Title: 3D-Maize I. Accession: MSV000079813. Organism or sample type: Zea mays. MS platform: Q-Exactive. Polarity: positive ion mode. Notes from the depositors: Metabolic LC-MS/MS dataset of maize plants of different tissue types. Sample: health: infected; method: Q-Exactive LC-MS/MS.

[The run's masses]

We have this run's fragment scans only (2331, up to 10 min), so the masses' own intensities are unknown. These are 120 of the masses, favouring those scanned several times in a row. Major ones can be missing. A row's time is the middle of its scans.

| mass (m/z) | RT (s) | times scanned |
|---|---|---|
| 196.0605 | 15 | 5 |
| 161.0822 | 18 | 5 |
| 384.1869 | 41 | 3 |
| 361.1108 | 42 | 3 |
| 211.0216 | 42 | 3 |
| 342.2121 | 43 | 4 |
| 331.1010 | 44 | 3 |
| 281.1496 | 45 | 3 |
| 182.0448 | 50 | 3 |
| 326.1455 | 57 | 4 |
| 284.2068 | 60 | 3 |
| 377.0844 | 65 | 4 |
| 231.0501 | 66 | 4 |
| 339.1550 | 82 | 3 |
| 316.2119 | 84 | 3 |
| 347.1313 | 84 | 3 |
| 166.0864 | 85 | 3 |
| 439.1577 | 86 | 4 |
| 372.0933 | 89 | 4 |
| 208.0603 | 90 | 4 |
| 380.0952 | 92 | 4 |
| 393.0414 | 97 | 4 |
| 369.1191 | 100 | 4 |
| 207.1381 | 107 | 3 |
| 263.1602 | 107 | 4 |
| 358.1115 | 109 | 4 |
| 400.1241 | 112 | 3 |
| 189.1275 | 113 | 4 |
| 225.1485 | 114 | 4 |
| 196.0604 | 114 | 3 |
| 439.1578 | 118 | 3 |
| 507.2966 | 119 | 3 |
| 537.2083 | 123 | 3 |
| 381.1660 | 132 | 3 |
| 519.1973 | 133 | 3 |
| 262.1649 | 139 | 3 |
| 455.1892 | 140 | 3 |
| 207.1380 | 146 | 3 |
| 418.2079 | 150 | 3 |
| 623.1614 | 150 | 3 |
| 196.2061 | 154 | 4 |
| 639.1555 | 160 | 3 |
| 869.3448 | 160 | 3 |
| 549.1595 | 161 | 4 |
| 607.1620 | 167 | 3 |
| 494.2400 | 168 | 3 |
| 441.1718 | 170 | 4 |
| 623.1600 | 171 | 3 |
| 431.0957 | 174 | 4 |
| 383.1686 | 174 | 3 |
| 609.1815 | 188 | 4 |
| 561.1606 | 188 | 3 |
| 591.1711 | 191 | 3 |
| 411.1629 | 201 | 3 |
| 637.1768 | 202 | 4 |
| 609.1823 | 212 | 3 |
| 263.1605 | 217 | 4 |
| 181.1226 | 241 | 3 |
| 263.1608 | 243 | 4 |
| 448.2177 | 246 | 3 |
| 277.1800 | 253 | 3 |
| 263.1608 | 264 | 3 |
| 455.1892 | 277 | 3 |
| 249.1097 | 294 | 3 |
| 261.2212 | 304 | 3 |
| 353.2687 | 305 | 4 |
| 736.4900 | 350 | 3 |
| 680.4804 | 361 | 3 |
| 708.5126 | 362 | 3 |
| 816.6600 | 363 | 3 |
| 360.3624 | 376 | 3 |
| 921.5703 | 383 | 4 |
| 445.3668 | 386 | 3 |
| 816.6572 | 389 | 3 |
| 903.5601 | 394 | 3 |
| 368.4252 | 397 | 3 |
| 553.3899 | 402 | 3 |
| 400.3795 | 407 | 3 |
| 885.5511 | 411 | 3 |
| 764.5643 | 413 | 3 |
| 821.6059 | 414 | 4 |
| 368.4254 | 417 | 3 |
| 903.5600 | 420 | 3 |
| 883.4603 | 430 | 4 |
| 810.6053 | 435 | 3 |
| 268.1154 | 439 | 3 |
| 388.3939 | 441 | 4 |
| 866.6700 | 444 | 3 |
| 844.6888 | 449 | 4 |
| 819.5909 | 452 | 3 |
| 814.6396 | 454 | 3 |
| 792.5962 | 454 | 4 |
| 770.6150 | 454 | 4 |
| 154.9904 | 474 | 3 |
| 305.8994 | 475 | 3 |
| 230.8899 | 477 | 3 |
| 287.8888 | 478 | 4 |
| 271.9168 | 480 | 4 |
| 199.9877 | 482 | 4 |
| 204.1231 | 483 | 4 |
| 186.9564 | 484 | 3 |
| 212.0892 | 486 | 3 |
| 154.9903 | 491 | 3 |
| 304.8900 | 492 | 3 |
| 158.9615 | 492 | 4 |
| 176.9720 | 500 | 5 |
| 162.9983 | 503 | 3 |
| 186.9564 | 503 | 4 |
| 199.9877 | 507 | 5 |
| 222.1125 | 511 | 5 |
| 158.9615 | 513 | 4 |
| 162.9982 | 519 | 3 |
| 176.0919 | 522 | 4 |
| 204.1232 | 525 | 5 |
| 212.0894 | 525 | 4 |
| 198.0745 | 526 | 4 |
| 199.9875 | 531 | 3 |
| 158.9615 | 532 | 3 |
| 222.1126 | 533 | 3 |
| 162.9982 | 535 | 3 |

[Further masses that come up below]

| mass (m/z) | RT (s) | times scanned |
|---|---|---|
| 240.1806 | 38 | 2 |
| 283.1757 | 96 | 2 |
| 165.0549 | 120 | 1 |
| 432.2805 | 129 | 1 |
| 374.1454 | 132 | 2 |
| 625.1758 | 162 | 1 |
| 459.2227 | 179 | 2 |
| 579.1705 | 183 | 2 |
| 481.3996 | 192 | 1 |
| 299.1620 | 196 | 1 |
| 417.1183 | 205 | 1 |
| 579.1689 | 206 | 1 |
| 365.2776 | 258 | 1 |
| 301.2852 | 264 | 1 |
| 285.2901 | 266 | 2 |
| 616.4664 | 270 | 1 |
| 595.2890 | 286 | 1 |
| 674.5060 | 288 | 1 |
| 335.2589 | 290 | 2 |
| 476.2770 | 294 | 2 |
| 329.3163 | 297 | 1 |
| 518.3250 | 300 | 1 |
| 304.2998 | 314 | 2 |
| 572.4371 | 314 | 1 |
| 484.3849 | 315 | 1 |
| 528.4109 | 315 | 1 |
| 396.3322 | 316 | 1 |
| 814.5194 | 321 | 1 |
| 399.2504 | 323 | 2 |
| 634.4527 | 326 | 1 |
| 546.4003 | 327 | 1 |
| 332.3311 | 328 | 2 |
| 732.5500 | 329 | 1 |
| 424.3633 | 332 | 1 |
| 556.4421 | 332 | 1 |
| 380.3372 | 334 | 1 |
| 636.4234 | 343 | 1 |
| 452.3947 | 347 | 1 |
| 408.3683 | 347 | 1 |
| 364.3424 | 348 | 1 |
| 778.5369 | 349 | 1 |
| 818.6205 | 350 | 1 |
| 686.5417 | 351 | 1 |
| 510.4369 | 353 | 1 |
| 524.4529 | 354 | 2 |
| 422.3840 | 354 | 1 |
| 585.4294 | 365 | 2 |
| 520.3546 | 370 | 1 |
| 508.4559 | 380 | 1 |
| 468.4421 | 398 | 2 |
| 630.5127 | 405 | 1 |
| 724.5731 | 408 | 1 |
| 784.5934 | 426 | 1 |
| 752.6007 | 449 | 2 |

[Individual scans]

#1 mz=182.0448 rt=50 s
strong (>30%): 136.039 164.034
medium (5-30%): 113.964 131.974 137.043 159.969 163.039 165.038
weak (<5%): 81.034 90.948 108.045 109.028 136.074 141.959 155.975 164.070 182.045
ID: [M+H]+ of C8H7NO4, probably DIBOA, O=C1C(O)Oc2ccccc2N1O.
Ranked candidates for C8H7NO4 [M+H]+:
  DIBOA, O=C1C(O)Oc2ccccc2N1O (76%)
  O=C1Nc2ccc(O)cc2OC1O (4%)
  none of these (20%)
Annotated peaks:
  m/z 136.039 C7H6NO2+ (CH2O2 lost)
  m/z 164.034 C8H6NO3+ (H2O lost)
  m/z 182.045 C8H8NO4+ precursor

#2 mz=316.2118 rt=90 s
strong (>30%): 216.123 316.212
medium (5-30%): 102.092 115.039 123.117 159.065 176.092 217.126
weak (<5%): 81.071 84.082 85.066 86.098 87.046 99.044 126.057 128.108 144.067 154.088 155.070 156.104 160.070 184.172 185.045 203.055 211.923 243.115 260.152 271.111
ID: [M+H]+ of C16H29NO5; best candidate, uncertain: COC(=O)CCC(=O)OCCN1C(C)(C)CC(O)CC1(C)C.
Ranked candidates for C16H29NO5 [M+H]+:
  COC(=O)CCC(=O)OCCN1C(C)(C)CC(O)CC1(C)C (64%)
  C=C(CC(=O)OC)OOCCN1C(C)(C)CC(O)CC1(C)C (6%)
  COC(=O)CCC(=O)OCCN1C(C)(C)CCC(O)C1(C)C (3%)
  none of these (27%)
Annotated peaks:
  m/z 99.044 C5H7O2+
  m/z 102.092 C5H12NO+
  m/z 115.039 C5H7O3+
  m/z 123.117 C9H15+ (C7H15NO5 lost)
  m/z 155.070 C8H11O3+ (C8H19NO2 lost)
  m/z 159.065 C7H11O4+ (C9H19NO lost)
  m/z 176.092 C7H14NO4+ (C9H16O lost)
  m/z 216.123 C10H18NO4+ (C6H12O lost)
  m/z 316.212 C16H30NO5+ precursor

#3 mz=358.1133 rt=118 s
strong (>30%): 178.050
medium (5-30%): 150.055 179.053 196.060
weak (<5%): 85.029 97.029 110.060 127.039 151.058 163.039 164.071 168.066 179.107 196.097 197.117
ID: Likely HMBOA + O-Hex, COc1ccc2c(c1)OC(OC1OC(CO)C(O)C(O)C1O)C(=O)N2 or a close isomer (C15H19NO9, [M+H]+).
Annotated peaks:
  m/z 150.055 C8H8NO2+
  m/z 178.050 C9H8NO3+ (C6H12O6 lost)
  m/z 196.060 C9H10NO4+ (C6H10O5 lost)
  m/z 197.117 C11H17O3+ (C4H3NO6 lost)

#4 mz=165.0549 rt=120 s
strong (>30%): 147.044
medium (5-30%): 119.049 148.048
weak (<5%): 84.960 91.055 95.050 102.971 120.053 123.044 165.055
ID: [M+H]+ of p-coumaric acid (C9H8O3); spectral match. O=C(O)C=Cc1ccc(O)cc1. Class: Phenylpropanoids and polyketides / Cinnamic acids and derivatives.
Annotated peaks:
  m/z 91.055 C7H7+ benzyl/tropylium
  m/z 119.049 C8H7O+ (CH2O2 lost)
  m/z 123.044 C7H7O2+ (C2H2O lost)
  m/z 147.044 C9H7O2+ coumaroyl acylium
  m/z 165.055 C9H9O3+ precursor

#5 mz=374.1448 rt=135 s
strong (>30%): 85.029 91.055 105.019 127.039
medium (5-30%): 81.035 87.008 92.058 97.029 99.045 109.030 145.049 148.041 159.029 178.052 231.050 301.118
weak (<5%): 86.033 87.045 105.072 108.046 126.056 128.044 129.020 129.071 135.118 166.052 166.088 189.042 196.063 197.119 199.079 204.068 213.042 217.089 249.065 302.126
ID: [M+NH4]+ of C16H20O9; a weak lead is O=C(O)CC(=O)OCC1OC(OCc2ccccc2)C(O)C(O)C1O or something close to it. Likely class: Organooxygen compounds.
Annotated peaks:
  m/z 85.029 C4H5O2+
  m/z 87.008 C3H3O3+
  m/z 91.055 C7H7+
  m/z 97.029 C5H5O2+
  m/z 99.045 C5H7O2+
  m/z 105.019 C3H5O4+
  m/z 127.039 C6H7O3+
  m/z 145.049 C6H9O4+
  m/z 159.029 C6H7O5+
  m/z 231.050 C9H11O7+ (C7H13NO2 lost)

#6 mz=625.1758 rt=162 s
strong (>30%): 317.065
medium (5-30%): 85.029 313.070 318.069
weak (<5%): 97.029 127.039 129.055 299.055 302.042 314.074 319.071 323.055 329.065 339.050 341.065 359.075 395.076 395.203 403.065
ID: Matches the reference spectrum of isorhamnetin-3-O-rutinoside. Formula C28H32O16, ion [M+H]+, structure COc1cc(-c2oc3cc(O)cc(O)c3c(=O)c2OC2OC(COC3OC(C)C(O)C(O)C3O)C(O)C(O)C2O)ccc1O. The isomer Isorhamnetin 3-O-neohesperidoside (COc1cc(-c2oc3cc(O)cc(O)c3c(=O)c2OC2OC(CO)C(O)C(O)C2OC2OC(C)C(O)C(O)C2O)ccc1O) fits about as well. Compound class: Flavonoids.
Annotated peaks:
  m/z 85.029 C4H5O2+
  m/z 97.029 C5H5O2+
  m/z 127.039 C6H7O3+
  m/z 129.055 C6H9O3+
  m/z 317.065 C16H13O7+

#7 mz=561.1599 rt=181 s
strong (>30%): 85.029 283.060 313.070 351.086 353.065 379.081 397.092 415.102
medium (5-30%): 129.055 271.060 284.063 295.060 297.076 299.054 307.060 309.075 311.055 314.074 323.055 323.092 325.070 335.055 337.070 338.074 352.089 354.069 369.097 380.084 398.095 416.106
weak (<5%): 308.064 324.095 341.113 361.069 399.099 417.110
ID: cassiaoccidentalin A, CC1OC(c2c(O)cc3oc(-c4ccc(O)cc4)cc(=O)c3c2O)C(OC2OC(C)C(O)C(O)C2O)C(=O)C1O or a close isomer (C27H28O13, [M+H]+). Likely class: Flavonoids.
Ranked candidates for C27H28O13 [M+H]+:
  cassiaoccidentalin A, CC1OC(c2c(O)cc3oc(-c4ccc(O)cc4)cc(=O)c3c2O)C(OC2OC(C)C(O)C(O)C2O)C(=O)C1O (17%)
  CC1OC(c2c(O)cc(O)c3c(=O)cc(-c4ccc(O)cc4)oc23)C(OC2OC(C)C(O)C(O)C2O)C(=O)C1O (4%)
  none of these (79%)
Annotated peaks:
  m/z 85.029 C4H5O2+
  m/z 129.055 C6H9O3+
  m/z 271.060 C15H11O5+
  m/z 283.060 C16H11O5+
  m/z 295.060 C17H11O5+
  m/z 297.076 C17H13O5+
  m/z 299.054 C16H11O6+
  m/z 307.060 C18H11O5+
  m/z 309.075 C18H13O5+
  m/z 311.055 C17H11O6+
  m/z 313.070 C17H13O6+
  m/z 323.055 C18H11O6+
  m/z 323.092 C19H15O5+
  m/z 325.070 C18H13O6+
  m/z 335.055 C19H11O6+
  m/z 337.070 C19H13O6+
  m/z 351.086 C20H15O6+
  m/z 353.065 C19H13O7+
  m/z 369.097 C20H17O7+ (C7H12O6 lost)
  m/z 379.081 C21H15O7+ (C6H14O6 lost)
  m/z 397.092 C21H17O8+ (C6H12O5 lost)
  m/z 415.102 C21H19O9+ (C6H10O4 lost)

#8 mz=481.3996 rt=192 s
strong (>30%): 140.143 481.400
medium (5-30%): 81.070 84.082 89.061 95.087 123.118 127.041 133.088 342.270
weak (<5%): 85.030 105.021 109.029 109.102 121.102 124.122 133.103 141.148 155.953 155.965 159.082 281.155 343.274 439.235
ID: [M+H]+ of C28H52N2O4; best candidate, uncertain: Bis(2,2,6,6-tetramethyl-4-piperidyl)sebacate, CC1(C)CC(OC(=O)CCCCCCCCC(=O)OC2CC(C)(C)NC(C)(C)C2)CC(C)(C)N1. Likely class: Fatty Acyls. A better scan would help confirm this.
Ranked candidates for C28H52N2O4 [M+H]+:
  Bis(2,2,6,6-tetramethyl-4-piperidyl)sebacate, CC1(C)CC(OC(=O)CCCCCCCCC(=O)OC2CC(C)(C)NC(C)(C)C2)CC(C)(C)N1 (62%)
  CCCCCCCC(C(=O)OC1CC(C)(C)NC(C)(C)C1)C(=O)OC1CC(C)(C)NC(C)(C)C1 (3%)
  none of these (35%)
Annotated peaks:
  m/z 81.070 C6H9+
  m/z 109.029 C6H5O2+
  m/z 121.102 C9H13+
  m/z 140.143 C9H18N+
  m/z 481.400 C28H53N2O4+ precursor

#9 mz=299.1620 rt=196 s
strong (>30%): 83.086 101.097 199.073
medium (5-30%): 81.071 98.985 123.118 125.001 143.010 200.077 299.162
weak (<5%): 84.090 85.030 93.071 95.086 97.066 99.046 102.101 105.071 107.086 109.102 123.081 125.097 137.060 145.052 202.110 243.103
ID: Formula C12H27O6P, ion [M+H]+. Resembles Bis(2-butoxyethyl) hydrogen phosphate (CCCCOCCOP(=O)(O)OCCOCCCC) but not peak for peak; possibly an isomer.
Annotated peaks:
  m/z 83.086 C6H11+
  m/z 98.985 H4O4P+
  m/z 101.097 C6H13O+ (C6H15O5P lost)
  m/z 143.010 C2H8O5P+ (C10H20O lost)
  m/z 199.073 C6H16O5P+ (C6H12O lost)
  m/z 299.162 C12H28O6P+ precursor

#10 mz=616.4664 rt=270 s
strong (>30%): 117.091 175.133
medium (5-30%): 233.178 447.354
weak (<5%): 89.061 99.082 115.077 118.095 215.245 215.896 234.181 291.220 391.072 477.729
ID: PPG (10), CC(O)COC(C)COC(C)COC(C)COC(C)COC(C)COC(C)COC(C)COC(C)COC(C)CO or a close isomer (C30H62O11, [M+NH4]+). Likely class: Organooxygen compounds.
Ranked candidates for C30H62O11 [M+NH4]+:
  PPG (10), CC(O)COC(C)COC(C)COC(C)COC(C)COC(C)COC(C)COC(C)COC(C)COC(C)CO (47%)
  CC(O)COC(C)COC(C)COC(C)COC(C)COCC(C)OCC(C)OCC(C)OCC(C)OCC(C)O (10%)
  none of these (43%)
Annotated peaks:
  m/z 115.077 C6H11O2+
  m/z 117.091 C6H13O2+
  m/z 175.133 C9H19O3+
  m/z 233.178 C15H23NO+•

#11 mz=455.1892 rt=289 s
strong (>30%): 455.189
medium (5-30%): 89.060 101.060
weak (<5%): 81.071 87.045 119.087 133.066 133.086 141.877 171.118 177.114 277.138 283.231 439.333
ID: [M+Na]+ of C20H32O10; best candidate, uncertain: 1,4,7,14,17,20-hexaoxacyclohexacosane-8,13,21,26-tetrone, O=C1CCCCC(=O)OCCOCCOC(=O)CCCCC(=O)OCCOCCO1. Likely class: Carboxylic acids and derivatives. Another ion of the same compound would help confirm this.
Annotated peaks:
  m/z 81.071 C6H9+
  m/z 89.060 C4H9O2+
  m/z 101.060 C5H9O2+
  m/z 133.086 C6H13O3+
  m/z 171.118 C13H15+
  m/z 455.189 C20H32NaO10+ precursor

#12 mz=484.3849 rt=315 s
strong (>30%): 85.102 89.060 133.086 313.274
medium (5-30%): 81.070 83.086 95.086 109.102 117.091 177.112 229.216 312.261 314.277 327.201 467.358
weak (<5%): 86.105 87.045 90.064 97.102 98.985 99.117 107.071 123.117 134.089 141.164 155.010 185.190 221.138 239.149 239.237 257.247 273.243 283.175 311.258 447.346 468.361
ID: [M+NH4]+ of C24H50O8; a weak lead is CCCCCCCCCCOCCOCCOCCOCCOCCOCCOCCO or something close to it. Likely class: Organooxygen compounds.
Annotated peaks:
  m/z 81.070 C6H9+
  m/z 83.086 C6H11+
  m/z 85.102 C6H13+
  m/z 89.060 C4H9O2+
  m/z 95.086 C7H11+
  m/z 97.102 C7H13+
  m/z 109.102 C8H13+
  m/z 117.091 C6H13O2+
  m/z 133.086 C6H13O3+
  m/z 177.112 C8H17O4+
  m/z 185.190 C12H25O+
  m/z 229.216 C14H29O2+
  m/z 327.201 C14H31O8+ (C10H23N lost)
  m/z 467.358 C24H51O8+ (NH3 lost)

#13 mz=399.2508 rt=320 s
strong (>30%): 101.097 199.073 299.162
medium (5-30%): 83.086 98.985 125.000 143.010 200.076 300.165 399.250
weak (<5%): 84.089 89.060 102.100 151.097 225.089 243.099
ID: Putatively Tri(butoxyethyl)phosphate (C18H39O7P, [M+H]+): CCCCOCCOP(=O)(OCCOCCCC)OCCOCCCC. (Organic acids and derivatives > Organic phosphoric acids and derivatives).
Annotated peaks:
  m/z 83.086 C6H11+
  m/z 98.985 H4O4P+
  m/z 101.097 C6H13O+ from *CCOCCCC
  m/z 125.000 C2H6O4P+
  m/z 143.010 C2H8O5P+
  m/z 199.073 C6H16O5P+
  m/z 225.089 C8H18O5P+ (C10H22O2 lost)
  m/z 243.099 C8H20O6P+ (C10H20O lost)
  m/z 299.162 C12H28O6P+ from *OP(=O)(OCCOCCCC)OCCOCCCC
  m/z 399.250 C18H40O7P+ precursor

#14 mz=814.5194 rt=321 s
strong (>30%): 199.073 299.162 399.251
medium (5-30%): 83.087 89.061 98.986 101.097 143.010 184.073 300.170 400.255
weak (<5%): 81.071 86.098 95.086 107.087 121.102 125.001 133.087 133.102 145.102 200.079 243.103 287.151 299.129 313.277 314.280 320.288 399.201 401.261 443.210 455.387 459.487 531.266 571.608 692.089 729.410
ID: Appears at about the same time as scan 13, and the two masses fit one molecule, C18H39O7P, as [M+H]+ there and [2M+NH4]+ here. [2M+NH4]+ of C18H39O7P, probably Tri(butoxyethyl)phosphate, CCCCOCCOP(=O)(OCCOCCCC)OCCOCCCC. Likely class: Organic phosphoric acids and derivatives. Another ion of the same compound would help confirm this.
Annotated peaks:
  m/z 101.097 C6H13O+ from *CCOCCCC
  m/z 143.010 C2H8O5P+
  m/z 184.073 C5H15NO4P+
  m/z 199.073 C6H16O5P+
  m/z 299.162 C12H28O6P+ from *OP(=O)(OCCOCCCC)OCCOCCCC
  m/z 399.251 C18H40O7P+

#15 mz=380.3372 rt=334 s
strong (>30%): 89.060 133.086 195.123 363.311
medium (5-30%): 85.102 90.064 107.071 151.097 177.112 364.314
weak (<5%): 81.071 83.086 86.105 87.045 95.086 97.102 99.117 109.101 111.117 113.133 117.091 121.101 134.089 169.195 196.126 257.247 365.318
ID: Likely 3,6,9,12-Tetraoxatetracosan-1-ol, CCCCCCCCCCCCOCCOCCOCCOCCO or a close isomer (C20H42O5, [M+NH4]+). Likely class: Organooxygen compounds.
Annotated peaks:
  m/z 85.102 C6H13+
  m/z 107.071 C4H11O3+
  m/z 151.097 C6H15O4+
  m/z 195.123 C8H19O5+ (C12H27N lost)
  m/z 363.311 C20H43O5+ (NH3 lost)

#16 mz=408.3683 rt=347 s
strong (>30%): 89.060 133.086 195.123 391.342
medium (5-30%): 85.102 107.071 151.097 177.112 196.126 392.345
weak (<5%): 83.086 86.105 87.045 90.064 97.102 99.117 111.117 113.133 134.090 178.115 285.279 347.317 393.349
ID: [M+NH4]+ of C22H46O5; a weak lead is 2-[2-[2-(2-tetradecoxyethoxy)ethoxy]ethoxy]ethanol, CCCCCCCCCCCCCCOCCOCCOCCOCCO or something close to it. Likely class: Organooxygen compounds.
Annotated peaks:
  m/z 85.102 C6H13+
  m/z 107.071 C4H11O3+
  m/z 151.097 C6H15O4+
  m/z 195.123 C8H19O5+
  m/z 391.342 C22H47O5+ (NH3 lost)

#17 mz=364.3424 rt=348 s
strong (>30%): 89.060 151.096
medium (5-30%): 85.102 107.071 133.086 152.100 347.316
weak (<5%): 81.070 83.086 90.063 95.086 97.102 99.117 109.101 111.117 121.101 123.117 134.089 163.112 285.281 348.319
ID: [M+NH4]+ of C20H42O4; a weak lead is 2-[2-(2-tetradecoxyethoxy)ethoxy]ethanol, CCCCCCCCCCCCCCOCCOCCOCCO or something close to it. Likely class: Organooxygen compounds.
Annotated peaks:
  m/z 85.102 C6H13+
  m/z 107.071 C4H11O3+
  m/z 151.096 C6H15O4+
  m/z 347.316 C20H43O4+ (NH3 lost)

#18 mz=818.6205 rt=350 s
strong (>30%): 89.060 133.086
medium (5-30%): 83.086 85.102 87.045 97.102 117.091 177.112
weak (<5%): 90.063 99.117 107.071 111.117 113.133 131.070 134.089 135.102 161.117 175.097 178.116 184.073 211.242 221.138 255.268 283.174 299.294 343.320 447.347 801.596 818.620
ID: [M+NH4]+ of C41H84O14; a weak lead is CCCCCCCCCCCCCCCOCCOCCOCCOCCOCCOCCOCCOCCOCCOCCOCCOCCOCCO or something close to it.
Annotated peaks:
  m/z 83.086 C6H11+
  m/z 85.102 C6H13+
  m/z 87.045 C4H7O2+
  m/z 89.060 C4H9O2+
  m/z 97.102 C7H13+
  m/z 117.091 C6H13O2+
  m/z 133.086 C6H13O3+
  m/z 177.112 C8H17O4+
  m/z 818.620 C41H88NO14+ precursor

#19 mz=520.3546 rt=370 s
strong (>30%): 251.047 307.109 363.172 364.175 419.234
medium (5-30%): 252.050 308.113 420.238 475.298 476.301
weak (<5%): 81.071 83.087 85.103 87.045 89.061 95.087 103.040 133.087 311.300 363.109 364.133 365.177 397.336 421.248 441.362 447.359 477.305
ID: [M+NH4]+ of C30H47O4P; best candidate, uncertain: bis(2,4-ditert-butylphenyl) ethyl phosphate, CCOP(=O)(Oc1ccc(C(C)(C)C)cc1C(C)(C)C)Oc1ccc(C(C)(C)C)cc1C(C)(C)C.
Ranked candidates for C30H47O4P [M+NH4]+:
  bis(2,4-ditert-butylphenyl) ethyl phosphate, CCOP(=O)(Oc1ccc(C(C)(C)C)cc1C(C)(C)C)Oc1ccc(C(C)(C)C)cc1C(C)(C)C (67%)
  none of these (33%)
Annotated peaks:
  m/z 251.047 C12H12O4P+
  m/z 307.109 C16H20O4P+
  m/z 363.172 C20H28O4P+ (C10H23N lost)
  m/z 419.234 C24H36O4P+ (C6H15N lost)
  m/z 475.298 C28H44O4P+ (C2H7N lost)

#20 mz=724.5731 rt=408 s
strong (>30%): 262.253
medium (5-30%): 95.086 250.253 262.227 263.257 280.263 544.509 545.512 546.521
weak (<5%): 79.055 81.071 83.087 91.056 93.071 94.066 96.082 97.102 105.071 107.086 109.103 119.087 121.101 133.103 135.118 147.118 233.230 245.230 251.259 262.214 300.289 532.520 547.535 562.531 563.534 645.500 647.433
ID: A weak lead: HexCer 36:3;O2, C42H77NO8, [M+H]+.
Annotated peaks:
  m/z 94.066 C6H8N+
  m/z 95.086 C7H11+
  m/z 121.101 C9H13+
  m/z 250.253 C17H32N+
  m/z 262.253 C18H32N+
  m/z 280.263 C18H34NO+
  m/z 300.289 C18H38NO2+
  m/z 544.509 C36H66NO2+ (C6H12O6 lost)
  m/z 545.512 C40H65+

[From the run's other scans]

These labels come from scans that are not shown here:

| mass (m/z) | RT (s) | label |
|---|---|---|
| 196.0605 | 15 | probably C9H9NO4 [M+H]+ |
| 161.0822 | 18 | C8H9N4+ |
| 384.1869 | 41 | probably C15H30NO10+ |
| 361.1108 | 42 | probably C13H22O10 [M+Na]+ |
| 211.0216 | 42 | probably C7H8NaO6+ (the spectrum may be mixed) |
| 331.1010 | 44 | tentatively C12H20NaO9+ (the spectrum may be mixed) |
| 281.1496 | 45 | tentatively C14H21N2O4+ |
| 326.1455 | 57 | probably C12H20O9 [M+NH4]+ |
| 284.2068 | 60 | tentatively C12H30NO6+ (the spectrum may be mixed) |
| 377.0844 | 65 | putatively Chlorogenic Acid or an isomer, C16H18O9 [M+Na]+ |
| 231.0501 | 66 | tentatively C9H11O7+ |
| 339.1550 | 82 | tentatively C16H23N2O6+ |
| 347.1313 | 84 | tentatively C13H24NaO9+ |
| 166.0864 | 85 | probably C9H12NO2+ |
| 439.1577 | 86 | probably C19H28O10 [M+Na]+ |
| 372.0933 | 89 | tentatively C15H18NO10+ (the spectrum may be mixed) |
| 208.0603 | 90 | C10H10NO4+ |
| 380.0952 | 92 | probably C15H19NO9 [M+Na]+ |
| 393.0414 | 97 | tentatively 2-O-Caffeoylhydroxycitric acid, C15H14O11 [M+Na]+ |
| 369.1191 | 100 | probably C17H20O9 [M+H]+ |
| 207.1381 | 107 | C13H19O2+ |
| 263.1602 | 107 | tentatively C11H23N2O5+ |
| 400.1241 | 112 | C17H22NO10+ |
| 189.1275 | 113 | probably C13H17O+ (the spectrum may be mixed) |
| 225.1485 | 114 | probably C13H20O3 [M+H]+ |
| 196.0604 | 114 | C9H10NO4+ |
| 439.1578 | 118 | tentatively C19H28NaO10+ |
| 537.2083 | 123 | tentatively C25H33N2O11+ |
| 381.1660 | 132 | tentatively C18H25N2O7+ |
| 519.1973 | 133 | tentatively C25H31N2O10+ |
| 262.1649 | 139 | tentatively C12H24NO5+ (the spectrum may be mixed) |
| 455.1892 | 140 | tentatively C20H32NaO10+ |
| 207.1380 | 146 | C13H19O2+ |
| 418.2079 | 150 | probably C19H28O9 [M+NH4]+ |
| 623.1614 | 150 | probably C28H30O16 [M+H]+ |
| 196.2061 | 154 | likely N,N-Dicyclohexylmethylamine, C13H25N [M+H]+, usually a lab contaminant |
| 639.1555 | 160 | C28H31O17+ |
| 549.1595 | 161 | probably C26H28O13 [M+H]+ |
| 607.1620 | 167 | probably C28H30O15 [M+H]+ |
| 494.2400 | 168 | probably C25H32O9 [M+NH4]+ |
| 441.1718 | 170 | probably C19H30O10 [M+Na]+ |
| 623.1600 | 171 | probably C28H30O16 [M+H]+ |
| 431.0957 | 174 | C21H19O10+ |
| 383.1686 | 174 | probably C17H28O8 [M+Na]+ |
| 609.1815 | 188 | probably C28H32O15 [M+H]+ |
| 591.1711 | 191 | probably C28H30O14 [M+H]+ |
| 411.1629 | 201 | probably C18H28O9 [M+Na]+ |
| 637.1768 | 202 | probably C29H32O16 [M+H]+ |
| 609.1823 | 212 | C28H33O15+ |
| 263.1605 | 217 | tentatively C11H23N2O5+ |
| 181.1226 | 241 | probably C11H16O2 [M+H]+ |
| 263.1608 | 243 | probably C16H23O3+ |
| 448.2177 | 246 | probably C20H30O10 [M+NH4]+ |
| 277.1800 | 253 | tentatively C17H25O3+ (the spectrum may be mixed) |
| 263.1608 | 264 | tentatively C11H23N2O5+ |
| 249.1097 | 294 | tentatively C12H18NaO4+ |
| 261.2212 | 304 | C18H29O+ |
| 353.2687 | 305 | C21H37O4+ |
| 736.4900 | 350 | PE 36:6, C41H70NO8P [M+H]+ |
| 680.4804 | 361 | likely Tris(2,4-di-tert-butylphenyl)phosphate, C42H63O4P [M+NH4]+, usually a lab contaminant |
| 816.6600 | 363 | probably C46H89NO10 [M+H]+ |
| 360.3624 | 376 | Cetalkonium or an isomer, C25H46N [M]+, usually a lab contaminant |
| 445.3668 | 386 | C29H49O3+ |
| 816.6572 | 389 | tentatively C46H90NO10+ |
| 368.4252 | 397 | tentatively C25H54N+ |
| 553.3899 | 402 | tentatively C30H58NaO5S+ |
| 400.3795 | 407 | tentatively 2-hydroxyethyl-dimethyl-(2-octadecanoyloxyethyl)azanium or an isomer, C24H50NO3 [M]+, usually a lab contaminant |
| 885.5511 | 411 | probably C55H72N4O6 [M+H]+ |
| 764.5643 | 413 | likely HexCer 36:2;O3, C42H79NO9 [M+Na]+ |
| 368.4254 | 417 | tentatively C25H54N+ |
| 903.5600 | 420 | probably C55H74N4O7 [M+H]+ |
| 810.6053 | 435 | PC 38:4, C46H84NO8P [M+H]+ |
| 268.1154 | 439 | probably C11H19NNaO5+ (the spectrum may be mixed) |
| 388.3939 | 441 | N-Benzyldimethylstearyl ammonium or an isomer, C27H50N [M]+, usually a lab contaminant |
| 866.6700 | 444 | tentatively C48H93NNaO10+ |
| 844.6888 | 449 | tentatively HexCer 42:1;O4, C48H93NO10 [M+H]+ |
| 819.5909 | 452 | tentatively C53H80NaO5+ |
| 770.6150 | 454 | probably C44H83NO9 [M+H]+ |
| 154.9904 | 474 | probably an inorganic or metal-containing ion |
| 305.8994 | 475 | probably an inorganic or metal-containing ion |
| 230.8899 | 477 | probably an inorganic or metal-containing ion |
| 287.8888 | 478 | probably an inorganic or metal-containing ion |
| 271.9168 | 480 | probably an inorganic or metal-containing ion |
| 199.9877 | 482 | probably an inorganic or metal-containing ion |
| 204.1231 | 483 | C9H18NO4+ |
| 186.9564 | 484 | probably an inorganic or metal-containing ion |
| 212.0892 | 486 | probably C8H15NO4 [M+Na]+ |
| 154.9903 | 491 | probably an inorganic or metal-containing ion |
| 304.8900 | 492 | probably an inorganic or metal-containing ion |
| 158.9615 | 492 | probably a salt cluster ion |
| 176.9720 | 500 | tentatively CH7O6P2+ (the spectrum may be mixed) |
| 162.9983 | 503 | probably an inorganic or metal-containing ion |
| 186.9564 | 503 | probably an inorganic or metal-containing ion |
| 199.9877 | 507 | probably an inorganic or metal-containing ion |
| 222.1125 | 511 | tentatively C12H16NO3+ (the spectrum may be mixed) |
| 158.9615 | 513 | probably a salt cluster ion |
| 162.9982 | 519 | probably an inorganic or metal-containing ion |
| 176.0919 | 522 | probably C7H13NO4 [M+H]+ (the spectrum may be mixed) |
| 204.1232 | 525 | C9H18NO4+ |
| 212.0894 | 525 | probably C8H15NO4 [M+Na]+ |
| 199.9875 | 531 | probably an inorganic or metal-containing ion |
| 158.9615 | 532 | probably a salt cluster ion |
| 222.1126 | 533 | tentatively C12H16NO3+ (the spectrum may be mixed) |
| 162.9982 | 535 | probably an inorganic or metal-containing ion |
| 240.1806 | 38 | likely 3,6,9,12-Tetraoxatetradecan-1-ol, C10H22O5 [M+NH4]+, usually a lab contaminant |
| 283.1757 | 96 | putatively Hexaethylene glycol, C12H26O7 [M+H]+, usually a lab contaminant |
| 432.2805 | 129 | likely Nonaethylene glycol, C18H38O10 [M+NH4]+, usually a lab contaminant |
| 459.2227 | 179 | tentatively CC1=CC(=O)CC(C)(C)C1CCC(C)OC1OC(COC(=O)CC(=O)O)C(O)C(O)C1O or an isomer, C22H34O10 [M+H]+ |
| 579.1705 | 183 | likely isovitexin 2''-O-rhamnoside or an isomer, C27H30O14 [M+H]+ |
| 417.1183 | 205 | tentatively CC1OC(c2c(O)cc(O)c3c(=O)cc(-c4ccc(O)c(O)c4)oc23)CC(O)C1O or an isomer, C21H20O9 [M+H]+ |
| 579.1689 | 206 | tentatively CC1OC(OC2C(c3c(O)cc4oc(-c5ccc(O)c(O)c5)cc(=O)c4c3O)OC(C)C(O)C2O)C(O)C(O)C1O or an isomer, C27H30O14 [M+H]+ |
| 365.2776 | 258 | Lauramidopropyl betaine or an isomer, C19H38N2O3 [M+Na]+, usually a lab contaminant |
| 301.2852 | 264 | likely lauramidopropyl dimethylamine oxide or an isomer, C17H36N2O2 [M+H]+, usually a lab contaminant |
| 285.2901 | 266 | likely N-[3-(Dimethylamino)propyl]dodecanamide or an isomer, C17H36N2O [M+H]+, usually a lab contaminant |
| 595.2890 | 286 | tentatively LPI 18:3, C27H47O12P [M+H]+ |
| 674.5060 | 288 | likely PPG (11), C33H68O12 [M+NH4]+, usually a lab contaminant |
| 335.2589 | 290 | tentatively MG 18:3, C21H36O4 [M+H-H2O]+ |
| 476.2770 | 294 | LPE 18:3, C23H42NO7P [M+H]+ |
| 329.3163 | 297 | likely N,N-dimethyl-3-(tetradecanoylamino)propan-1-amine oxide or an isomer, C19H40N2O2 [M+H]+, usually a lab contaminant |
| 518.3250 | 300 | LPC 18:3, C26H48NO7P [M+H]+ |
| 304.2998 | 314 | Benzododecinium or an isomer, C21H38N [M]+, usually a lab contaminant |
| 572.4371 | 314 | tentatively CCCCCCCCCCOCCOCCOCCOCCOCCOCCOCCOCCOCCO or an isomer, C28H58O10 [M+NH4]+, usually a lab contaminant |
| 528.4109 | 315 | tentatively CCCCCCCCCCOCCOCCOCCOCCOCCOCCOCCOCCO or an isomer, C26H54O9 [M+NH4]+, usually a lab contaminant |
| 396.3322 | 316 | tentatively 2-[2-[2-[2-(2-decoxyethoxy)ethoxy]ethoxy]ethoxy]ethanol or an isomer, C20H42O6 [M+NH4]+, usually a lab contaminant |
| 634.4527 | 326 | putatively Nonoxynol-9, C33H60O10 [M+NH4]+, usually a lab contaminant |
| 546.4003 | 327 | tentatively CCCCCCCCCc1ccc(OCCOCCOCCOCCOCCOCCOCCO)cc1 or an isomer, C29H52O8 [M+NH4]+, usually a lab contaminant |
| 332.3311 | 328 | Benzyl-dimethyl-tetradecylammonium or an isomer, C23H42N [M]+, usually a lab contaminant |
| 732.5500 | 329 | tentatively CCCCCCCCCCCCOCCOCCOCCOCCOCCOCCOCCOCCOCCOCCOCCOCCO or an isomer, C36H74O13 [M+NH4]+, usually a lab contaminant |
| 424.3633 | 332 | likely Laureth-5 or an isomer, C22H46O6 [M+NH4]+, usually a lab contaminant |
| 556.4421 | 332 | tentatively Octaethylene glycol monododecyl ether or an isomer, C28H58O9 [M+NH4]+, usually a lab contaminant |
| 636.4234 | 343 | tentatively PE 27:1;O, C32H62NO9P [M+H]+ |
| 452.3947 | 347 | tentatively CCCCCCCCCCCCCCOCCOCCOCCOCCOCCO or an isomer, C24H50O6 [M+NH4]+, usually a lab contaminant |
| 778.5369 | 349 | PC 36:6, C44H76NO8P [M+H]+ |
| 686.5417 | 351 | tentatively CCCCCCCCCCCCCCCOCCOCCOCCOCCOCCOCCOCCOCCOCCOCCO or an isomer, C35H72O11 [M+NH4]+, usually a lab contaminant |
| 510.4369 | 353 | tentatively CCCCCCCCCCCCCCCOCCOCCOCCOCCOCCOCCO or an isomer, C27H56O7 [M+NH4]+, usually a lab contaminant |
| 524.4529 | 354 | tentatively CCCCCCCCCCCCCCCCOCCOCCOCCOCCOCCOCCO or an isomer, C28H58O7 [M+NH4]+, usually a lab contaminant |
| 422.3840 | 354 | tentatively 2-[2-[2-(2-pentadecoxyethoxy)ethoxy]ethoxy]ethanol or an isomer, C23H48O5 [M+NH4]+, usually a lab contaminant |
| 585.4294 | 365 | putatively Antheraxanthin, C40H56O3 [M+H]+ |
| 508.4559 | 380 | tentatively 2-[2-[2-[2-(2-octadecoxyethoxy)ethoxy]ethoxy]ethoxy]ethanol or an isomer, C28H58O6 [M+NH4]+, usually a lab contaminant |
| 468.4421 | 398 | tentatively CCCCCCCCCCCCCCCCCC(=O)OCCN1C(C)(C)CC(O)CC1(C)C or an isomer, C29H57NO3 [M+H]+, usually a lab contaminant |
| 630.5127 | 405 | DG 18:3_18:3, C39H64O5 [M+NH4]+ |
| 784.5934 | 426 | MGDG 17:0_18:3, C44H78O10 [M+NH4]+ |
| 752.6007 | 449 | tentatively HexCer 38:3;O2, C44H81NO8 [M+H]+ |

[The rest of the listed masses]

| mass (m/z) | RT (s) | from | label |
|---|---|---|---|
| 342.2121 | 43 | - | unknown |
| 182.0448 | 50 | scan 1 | likely DIBOA, C8H7NO4 [M+H]+ |
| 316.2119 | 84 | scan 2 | tentatively COC(=O)CCC(=O)OCCN1C(C)(C)CC(O)CC1(C)C, C16H29NO5 [M+H]+, usually a lab contaminant |
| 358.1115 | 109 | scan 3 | likely HMBOA + O-Hex or an isomer, C15H19NO9 [M+H]+ |
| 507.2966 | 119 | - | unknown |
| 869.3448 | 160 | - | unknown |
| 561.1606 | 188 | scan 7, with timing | cassiaoccidentalin A or an isomer, C27H28O13 [M+H]+, though it may just be [M+H-H2O]+ of the molecule that gives 579.1705 (likely isovitexin 2''-O-rhamnoside or an isomer) |
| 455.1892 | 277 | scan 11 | tentatively 1,4,7,14,17,20-hexaoxacyclohexacosane-8,13,21,26-tetrone, C20H32O10 [M+Na]+, usually a lab contaminant |
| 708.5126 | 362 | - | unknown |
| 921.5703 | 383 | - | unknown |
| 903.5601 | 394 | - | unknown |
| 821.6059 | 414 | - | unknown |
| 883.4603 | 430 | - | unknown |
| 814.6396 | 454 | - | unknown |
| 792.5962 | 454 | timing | probably [M+Na]+ of the molecule that gives 770.6150 (C44H83NO9) |
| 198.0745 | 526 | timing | probably [M+Na]+ of the molecule that gives 176.0919 (C7H13NO4) |
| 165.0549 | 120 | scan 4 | putatively p-coumaric acid, C9H8O3 [M+H]+ |
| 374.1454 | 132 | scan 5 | tentatively O=C(O)CC(=O)OCC1OC(OCc2ccccc2)C(O)C(O)C1O or an isomer, C16H20O9 [M+NH4]+ |
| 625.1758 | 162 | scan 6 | putatively isorhamnetin-3-O-rutinoside or an isomer, C28H32O16 [M+H]+ |
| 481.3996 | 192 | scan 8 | tentatively Bis(2,2,6,6-tetramethyl-4-piperidyl)sebacate, C28H52N2O4 [M+H]+, usually a lab contaminant |
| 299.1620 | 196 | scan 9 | tentatively Bis(2-butoxyethyl) hydrogen phosphate or an isomer, C12H27O6P [M+H]+, usually a lab contaminant |
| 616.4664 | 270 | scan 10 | PPG (10) or an isomer, C30H62O11 [M+NH4]+, usually a lab contaminant |
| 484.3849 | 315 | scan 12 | tentatively CCCCCCCCCCOCCOCCOCCOCCOCCOCCOCCO or an isomer, C24H50O8 [M+NH4]+, usually a lab contaminant |
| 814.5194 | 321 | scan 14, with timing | probably [2M+NH4]+ of the molecule that gives 399.2504 (putatively Tri(butoxyethyl)phosphate), usually a lab contaminant |
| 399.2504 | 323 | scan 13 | putatively Tri(butoxyethyl)phosphate, C18H39O7P [M+H]+, usually a lab contaminant |
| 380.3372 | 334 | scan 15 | likely 3,6,9,12-Tetraoxatetracosan-1-ol or an isomer, C20H42O5 [M+NH4]+, usually a lab contaminant |
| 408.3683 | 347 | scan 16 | tentatively 2-[2-[2-(2-tetradecoxyethoxy)ethoxy]ethoxy]ethanol or an isomer, C22H46O5 [M+NH4]+, usually a lab contaminant |
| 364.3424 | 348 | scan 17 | tentatively 2-[2-(2-tetradecoxyethoxy)ethoxy]ethanol or an isomer, C20H42O4 [M+NH4]+, usually a lab contaminant |
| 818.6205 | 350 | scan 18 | tentatively CCCCCCCCCCCCCCCOCCOCCOCCOCCOCCOCCOCCOCCOCCOCCOCCOCCOCCO or an isomer, C41H84O14 [M+NH4]+, usually a lab contaminant |
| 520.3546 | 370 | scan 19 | tentatively bis(2,4-ditert-butylphenyl) ethyl phosphate, C30H47O4P [M+NH4]+, usually a lab contaminant |
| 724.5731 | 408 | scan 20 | tentatively HexCer 36:3;O2, C42H77NO8 [M+H]+ |

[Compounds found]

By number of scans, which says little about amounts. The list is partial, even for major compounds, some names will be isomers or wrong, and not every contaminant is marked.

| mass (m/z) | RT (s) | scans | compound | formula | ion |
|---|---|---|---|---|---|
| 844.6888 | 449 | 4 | tentatively HexCer 42:1;O4 | C48H93NO10 | [M+H]+ |
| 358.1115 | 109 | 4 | likely HMBOA + O-Hex or an isomer | C15H19NO9 | [M+H]+ |
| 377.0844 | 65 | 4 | putatively Chlorogenic Acid or an isomer | C16H18O9 | [M+Na]+ |
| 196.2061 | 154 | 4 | likely N,N-Dicyclohexylmethylamine, usually a lab contaminant | C13H25N | [M+H]+ |
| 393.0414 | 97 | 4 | tentatively 2-O-Caffeoylhydroxycitric acid | C15H14O11 | [M+Na]+ |
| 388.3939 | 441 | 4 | N-Benzyldimethylstearyl ammonium or an isomer, usually a lab contaminant | C27H50N | [M]+ |
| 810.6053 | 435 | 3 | PC 38:4 | C46H84NO8P | [M+H]+ |
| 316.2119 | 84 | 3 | tentatively COC(=O)CCC(=O)OCCN1C(C)(C)CC(O)CC1(C)C, usually a lab contaminant | C16H29NO5 | [M+H]+ |
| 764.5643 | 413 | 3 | likely HexCer 36:2;O3 | C42H79NO9 | [M+Na]+ |
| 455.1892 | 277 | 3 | tentatively 1,4,7,14,17,20-hexaoxacyclohexacosane-8,13,21,26-tetrone, usually a lab contaminant | C20H32O10 | [M+Na]+ |
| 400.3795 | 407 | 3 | tentatively 2-hydroxyethyl-dimethyl-(2-octadecanoyloxyethyl)azanium or an isomer, usually a lab contaminant | C24H50NO3 | [M]+ |
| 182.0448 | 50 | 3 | likely DIBOA | C8H7NO4 | [M+H]+ |
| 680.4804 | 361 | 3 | likely Tris(2,4-di-tert-butylphenyl)phosphate, usually a lab contaminant | C42H63O4P | [M+NH4]+ |
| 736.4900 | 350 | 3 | PE 36:6 | C41H70NO8P | [M+H]+ |
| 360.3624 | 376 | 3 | Cetalkonium or an isomer, usually a lab contaminant | C25H46N | [M]+ |
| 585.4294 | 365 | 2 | putatively Antheraxanthin | C40H56O3 | [M+H]+ |
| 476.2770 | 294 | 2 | LPE 18:3 | C23H42NO7P | [M+H]+ |
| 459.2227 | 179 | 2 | tentatively CC1=CC(=O)CC(C)(C)C1CCC(C)OC1OC(COC(=O)CC(=O)O)C(O)C(O)C1O or an isomer | C22H34O10 | [M+H]+ |
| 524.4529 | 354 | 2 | tentatively CCCCCCCCCCCCCCCCOCCOCCOCCOCCOCCOCCO or an isomer, usually a lab contaminant | C28H58O7 | [M+NH4]+ |
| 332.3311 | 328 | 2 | Benzyl-dimethyl-tetradecylammonium or an isomer, usually a lab contaminant | C23H42N | [M]+ |
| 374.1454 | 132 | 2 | tentatively O=C(O)CC(=O)OCC1OC(OCc2ccccc2)C(O)C(O)C1O or an isomer | C16H20O9 | [M+NH4]+ |
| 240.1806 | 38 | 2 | likely 3,6,9,12-Tetraoxatetradecan-1-ol, usually a lab contaminant | C10H22O5 | [M+NH4]+ |
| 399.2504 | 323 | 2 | putatively Tri(butoxyethyl)phosphate, usually a lab contaminant | C18H39O7P | [M+H]+ |
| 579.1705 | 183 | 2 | likely isovitexin 2''-O-rhamnoside or an isomer | C27H30O14 | [M+H]+ |
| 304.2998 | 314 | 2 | Benzododecinium or an isomer, usually a lab contaminant | C21H38N | [M]+ |
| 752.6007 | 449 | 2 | tentatively HexCer 38:3;O2 | C44H81NO8 | [M+H]+ |
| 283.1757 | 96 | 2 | putatively Hexaethylene glycol, usually a lab contaminant | C12H26O7 | [M+H]+ |
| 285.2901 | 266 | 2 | likely N-[3-(Dimethylamino)propyl]dodecanamide or an isomer, usually a lab contaminant | C17H36N2O | [M+H]+ |
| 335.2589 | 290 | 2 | tentatively MG 18:3 | C21H36O4 | [M+H-H2O]+ |
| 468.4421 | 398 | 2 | tentatively CCCCCCCCCCCCCCCCCC(=O)OCCN1C(C)(C)CC(O)CC1(C)C or an isomer, usually a lab contaminant | C29H57NO3 | [M+H]+ |
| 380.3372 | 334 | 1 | likely 3,6,9,12-Tetraoxatetracosan-1-ol or an isomer, usually a lab contaminant | C20H42O5 | [M+NH4]+ |
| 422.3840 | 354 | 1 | tentatively 2-[2-[2-(2-pentadecoxyethoxy)ethoxy]ethoxy]ethanol or an isomer, usually a lab contaminant | C23H48O5 | [M+NH4]+ |
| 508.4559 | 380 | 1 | tentatively 2-[2-[2-[2-(2-octadecoxyethoxy)ethoxy]ethoxy]ethoxy]ethanol or an isomer, usually a lab contaminant | C28H58O6 | [M+NH4]+ |
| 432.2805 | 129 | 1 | likely Nonaethylene glycol, usually a lab contaminant | C18H38O10 | [M+NH4]+ |
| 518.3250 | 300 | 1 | LPC 18:3 | C26H48NO7P | [M+H]+ |
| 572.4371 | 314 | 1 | tentatively CCCCCCCCCCOCCOCCOCCOCCOCCOCCOCCOCCOCCO or an isomer, usually a lab contaminant | C28H58O10 | [M+NH4]+ |
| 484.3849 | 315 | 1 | tentatively CCCCCCCCCCOCCOCCOCCOCCOCCOCCOCCO or an isomer, usually a lab contaminant | C24H50O8 | [M+NH4]+ |
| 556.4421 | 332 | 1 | tentatively Octaethylene glycol monododecyl ether or an isomer, usually a lab contaminant | C28H58O9 | [M+NH4]+ |
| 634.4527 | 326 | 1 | putatively Nonoxynol-9, usually a lab contaminant | C33H60O10 | [M+NH4]+ |
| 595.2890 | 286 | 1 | tentatively LPI 18:3 | C27H47O12P | [M+H]+ |
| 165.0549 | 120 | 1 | putatively p-coumaric acid | C9H8O3 | [M+H]+ |
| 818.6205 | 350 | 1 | tentatively CCCCCCCCCCCCCCCOCCOCCOCCOCCOCCOCCOCCOCCOCCOCCOCCOCCOCCO or an isomer, usually a lab contaminant | C41H84O14 | [M+NH4]+ |
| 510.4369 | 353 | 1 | tentatively CCCCCCCCCCCCCCCOCCOCCOCCOCCOCCOCCO or an isomer, usually a lab contaminant | C27H56O7 | [M+NH4]+ |
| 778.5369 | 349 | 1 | PC 36:6 | C44H76NO8P | [M+H]+ |
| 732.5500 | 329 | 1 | tentatively CCCCCCCCCCCCOCCOCCOCCOCCOCCOCCOCCOCCOCCOCCOCCOCCO or an isomer, usually a lab contaminant | C36H74O13 | [M+NH4]+ |
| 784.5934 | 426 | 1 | MGDG 17:0_18:3 | C44H78O10 | [M+NH4]+ |
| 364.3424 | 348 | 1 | tentatively 2-[2-(2-tetradecoxyethoxy)ethoxy]ethanol or an isomer, usually a lab contaminant | C20H42O4 | [M+NH4]+ |
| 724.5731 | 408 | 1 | tentatively HexCer 36:3;O2 | C42H77NO8 | [M+H]+ |
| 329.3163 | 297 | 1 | likely N,N-dimethyl-3-(tetradecanoylamino)propan-1-amine oxide or an isomer, usually a lab contaminant | C19H40N2O2 | [M+H]+ |
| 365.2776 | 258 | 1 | Lauramidopropyl betaine or an isomer, usually a lab contaminant | C19H38N2O3 | [M+Na]+ |
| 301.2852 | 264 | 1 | likely lauramidopropyl dimethylamine oxide or an isomer, usually a lab contaminant | C17H36N2O2 | [M+H]+ |
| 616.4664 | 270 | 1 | PPG (10) or an isomer, usually a lab contaminant | C30H62O11 | [M+NH4]+ |
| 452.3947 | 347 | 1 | tentatively CCCCCCCCCCCCCCOCCOCCOCCOCCOCCO or an isomer, usually a lab contaminant | C24H50O6 | [M+NH4]+ |
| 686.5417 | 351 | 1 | tentatively CCCCCCCCCCCCCCCOCCOCCOCCOCCOCCOCCOCCOCCOCCOCCO or an isomer, usually a lab contaminant | C35H72O11 | [M+NH4]+ |
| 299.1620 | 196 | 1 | tentatively Bis(2-butoxyethyl) hydrogen phosphate or an isomer, usually a lab contaminant | C12H27O6P | [M+H]+ |
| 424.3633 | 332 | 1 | likely Laureth-5 or an isomer, usually a lab contaminant | C22H46O6 | [M+NH4]+ |
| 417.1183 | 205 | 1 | tentatively CC1OC(c2c(O)cc(O)c3c(=O)cc(-c4ccc(O)c(O)c4)oc23)CC(O)C1O or an isomer | C21H20O9 | [M+H]+ |
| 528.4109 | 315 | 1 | tentatively CCCCCCCCCCOCCOCCOCCOCCOCCOCCOCCOCCO or an isomer, usually a lab contaminant | C26H54O9 | [M+NH4]+ |
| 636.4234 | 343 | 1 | tentatively PE 27:1;O | C32H62NO9P | [M+H]+ |
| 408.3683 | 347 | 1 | tentatively 2-[2-[2-(2-tetradecoxyethoxy)ethoxy]ethoxy]ethanol or an isomer, usually a lab contaminant | C22H46O5 | [M+NH4]+ |
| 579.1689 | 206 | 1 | tentatively CC1OC(OC2C(c3c(O)cc4oc(-c5ccc(O)c(O)c5)cc(=O)c4c3O)OC(C)C(O)C2O)C(O)C(O)C1O or an isomer | C27H30O14 | [M+H]+ |
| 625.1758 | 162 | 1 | putatively isorhamnetin-3-O-rutinoside or an isomer | C28H32O16 | [M+H]+ |
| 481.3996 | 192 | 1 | tentatively Bis(2,2,6,6-tetramethyl-4-piperidyl)sebacate, usually a lab contaminant | C28H52N2O4 | [M+H]+ |
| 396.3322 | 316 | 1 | tentatively 2-[2-[2-[2-(2-decoxyethoxy)ethoxy]ethoxy]ethoxy]ethanol or an isomer, usually a lab contaminant | C20H42O6 | [M+NH4]+ |
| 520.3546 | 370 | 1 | tentatively bis(2,4-ditert-butylphenyl) ethyl phosphate, usually a lab contaminant | C30H47O4P | [M+NH4]+ |
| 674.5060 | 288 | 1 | likely PPG (11), usually a lab contaminant | C33H68O12 | [M+NH4]+ |
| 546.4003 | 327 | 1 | tentatively CCCCCCCCCc1ccc(OCCOCCOCCOCCOCCOCCOCCO)cc1 or an isomer, usually a lab contaminant | C29H52O8 | [M+NH4]+ |
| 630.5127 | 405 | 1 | DG 18:3_18:3 | C39H64O5 | [M+NH4]+ |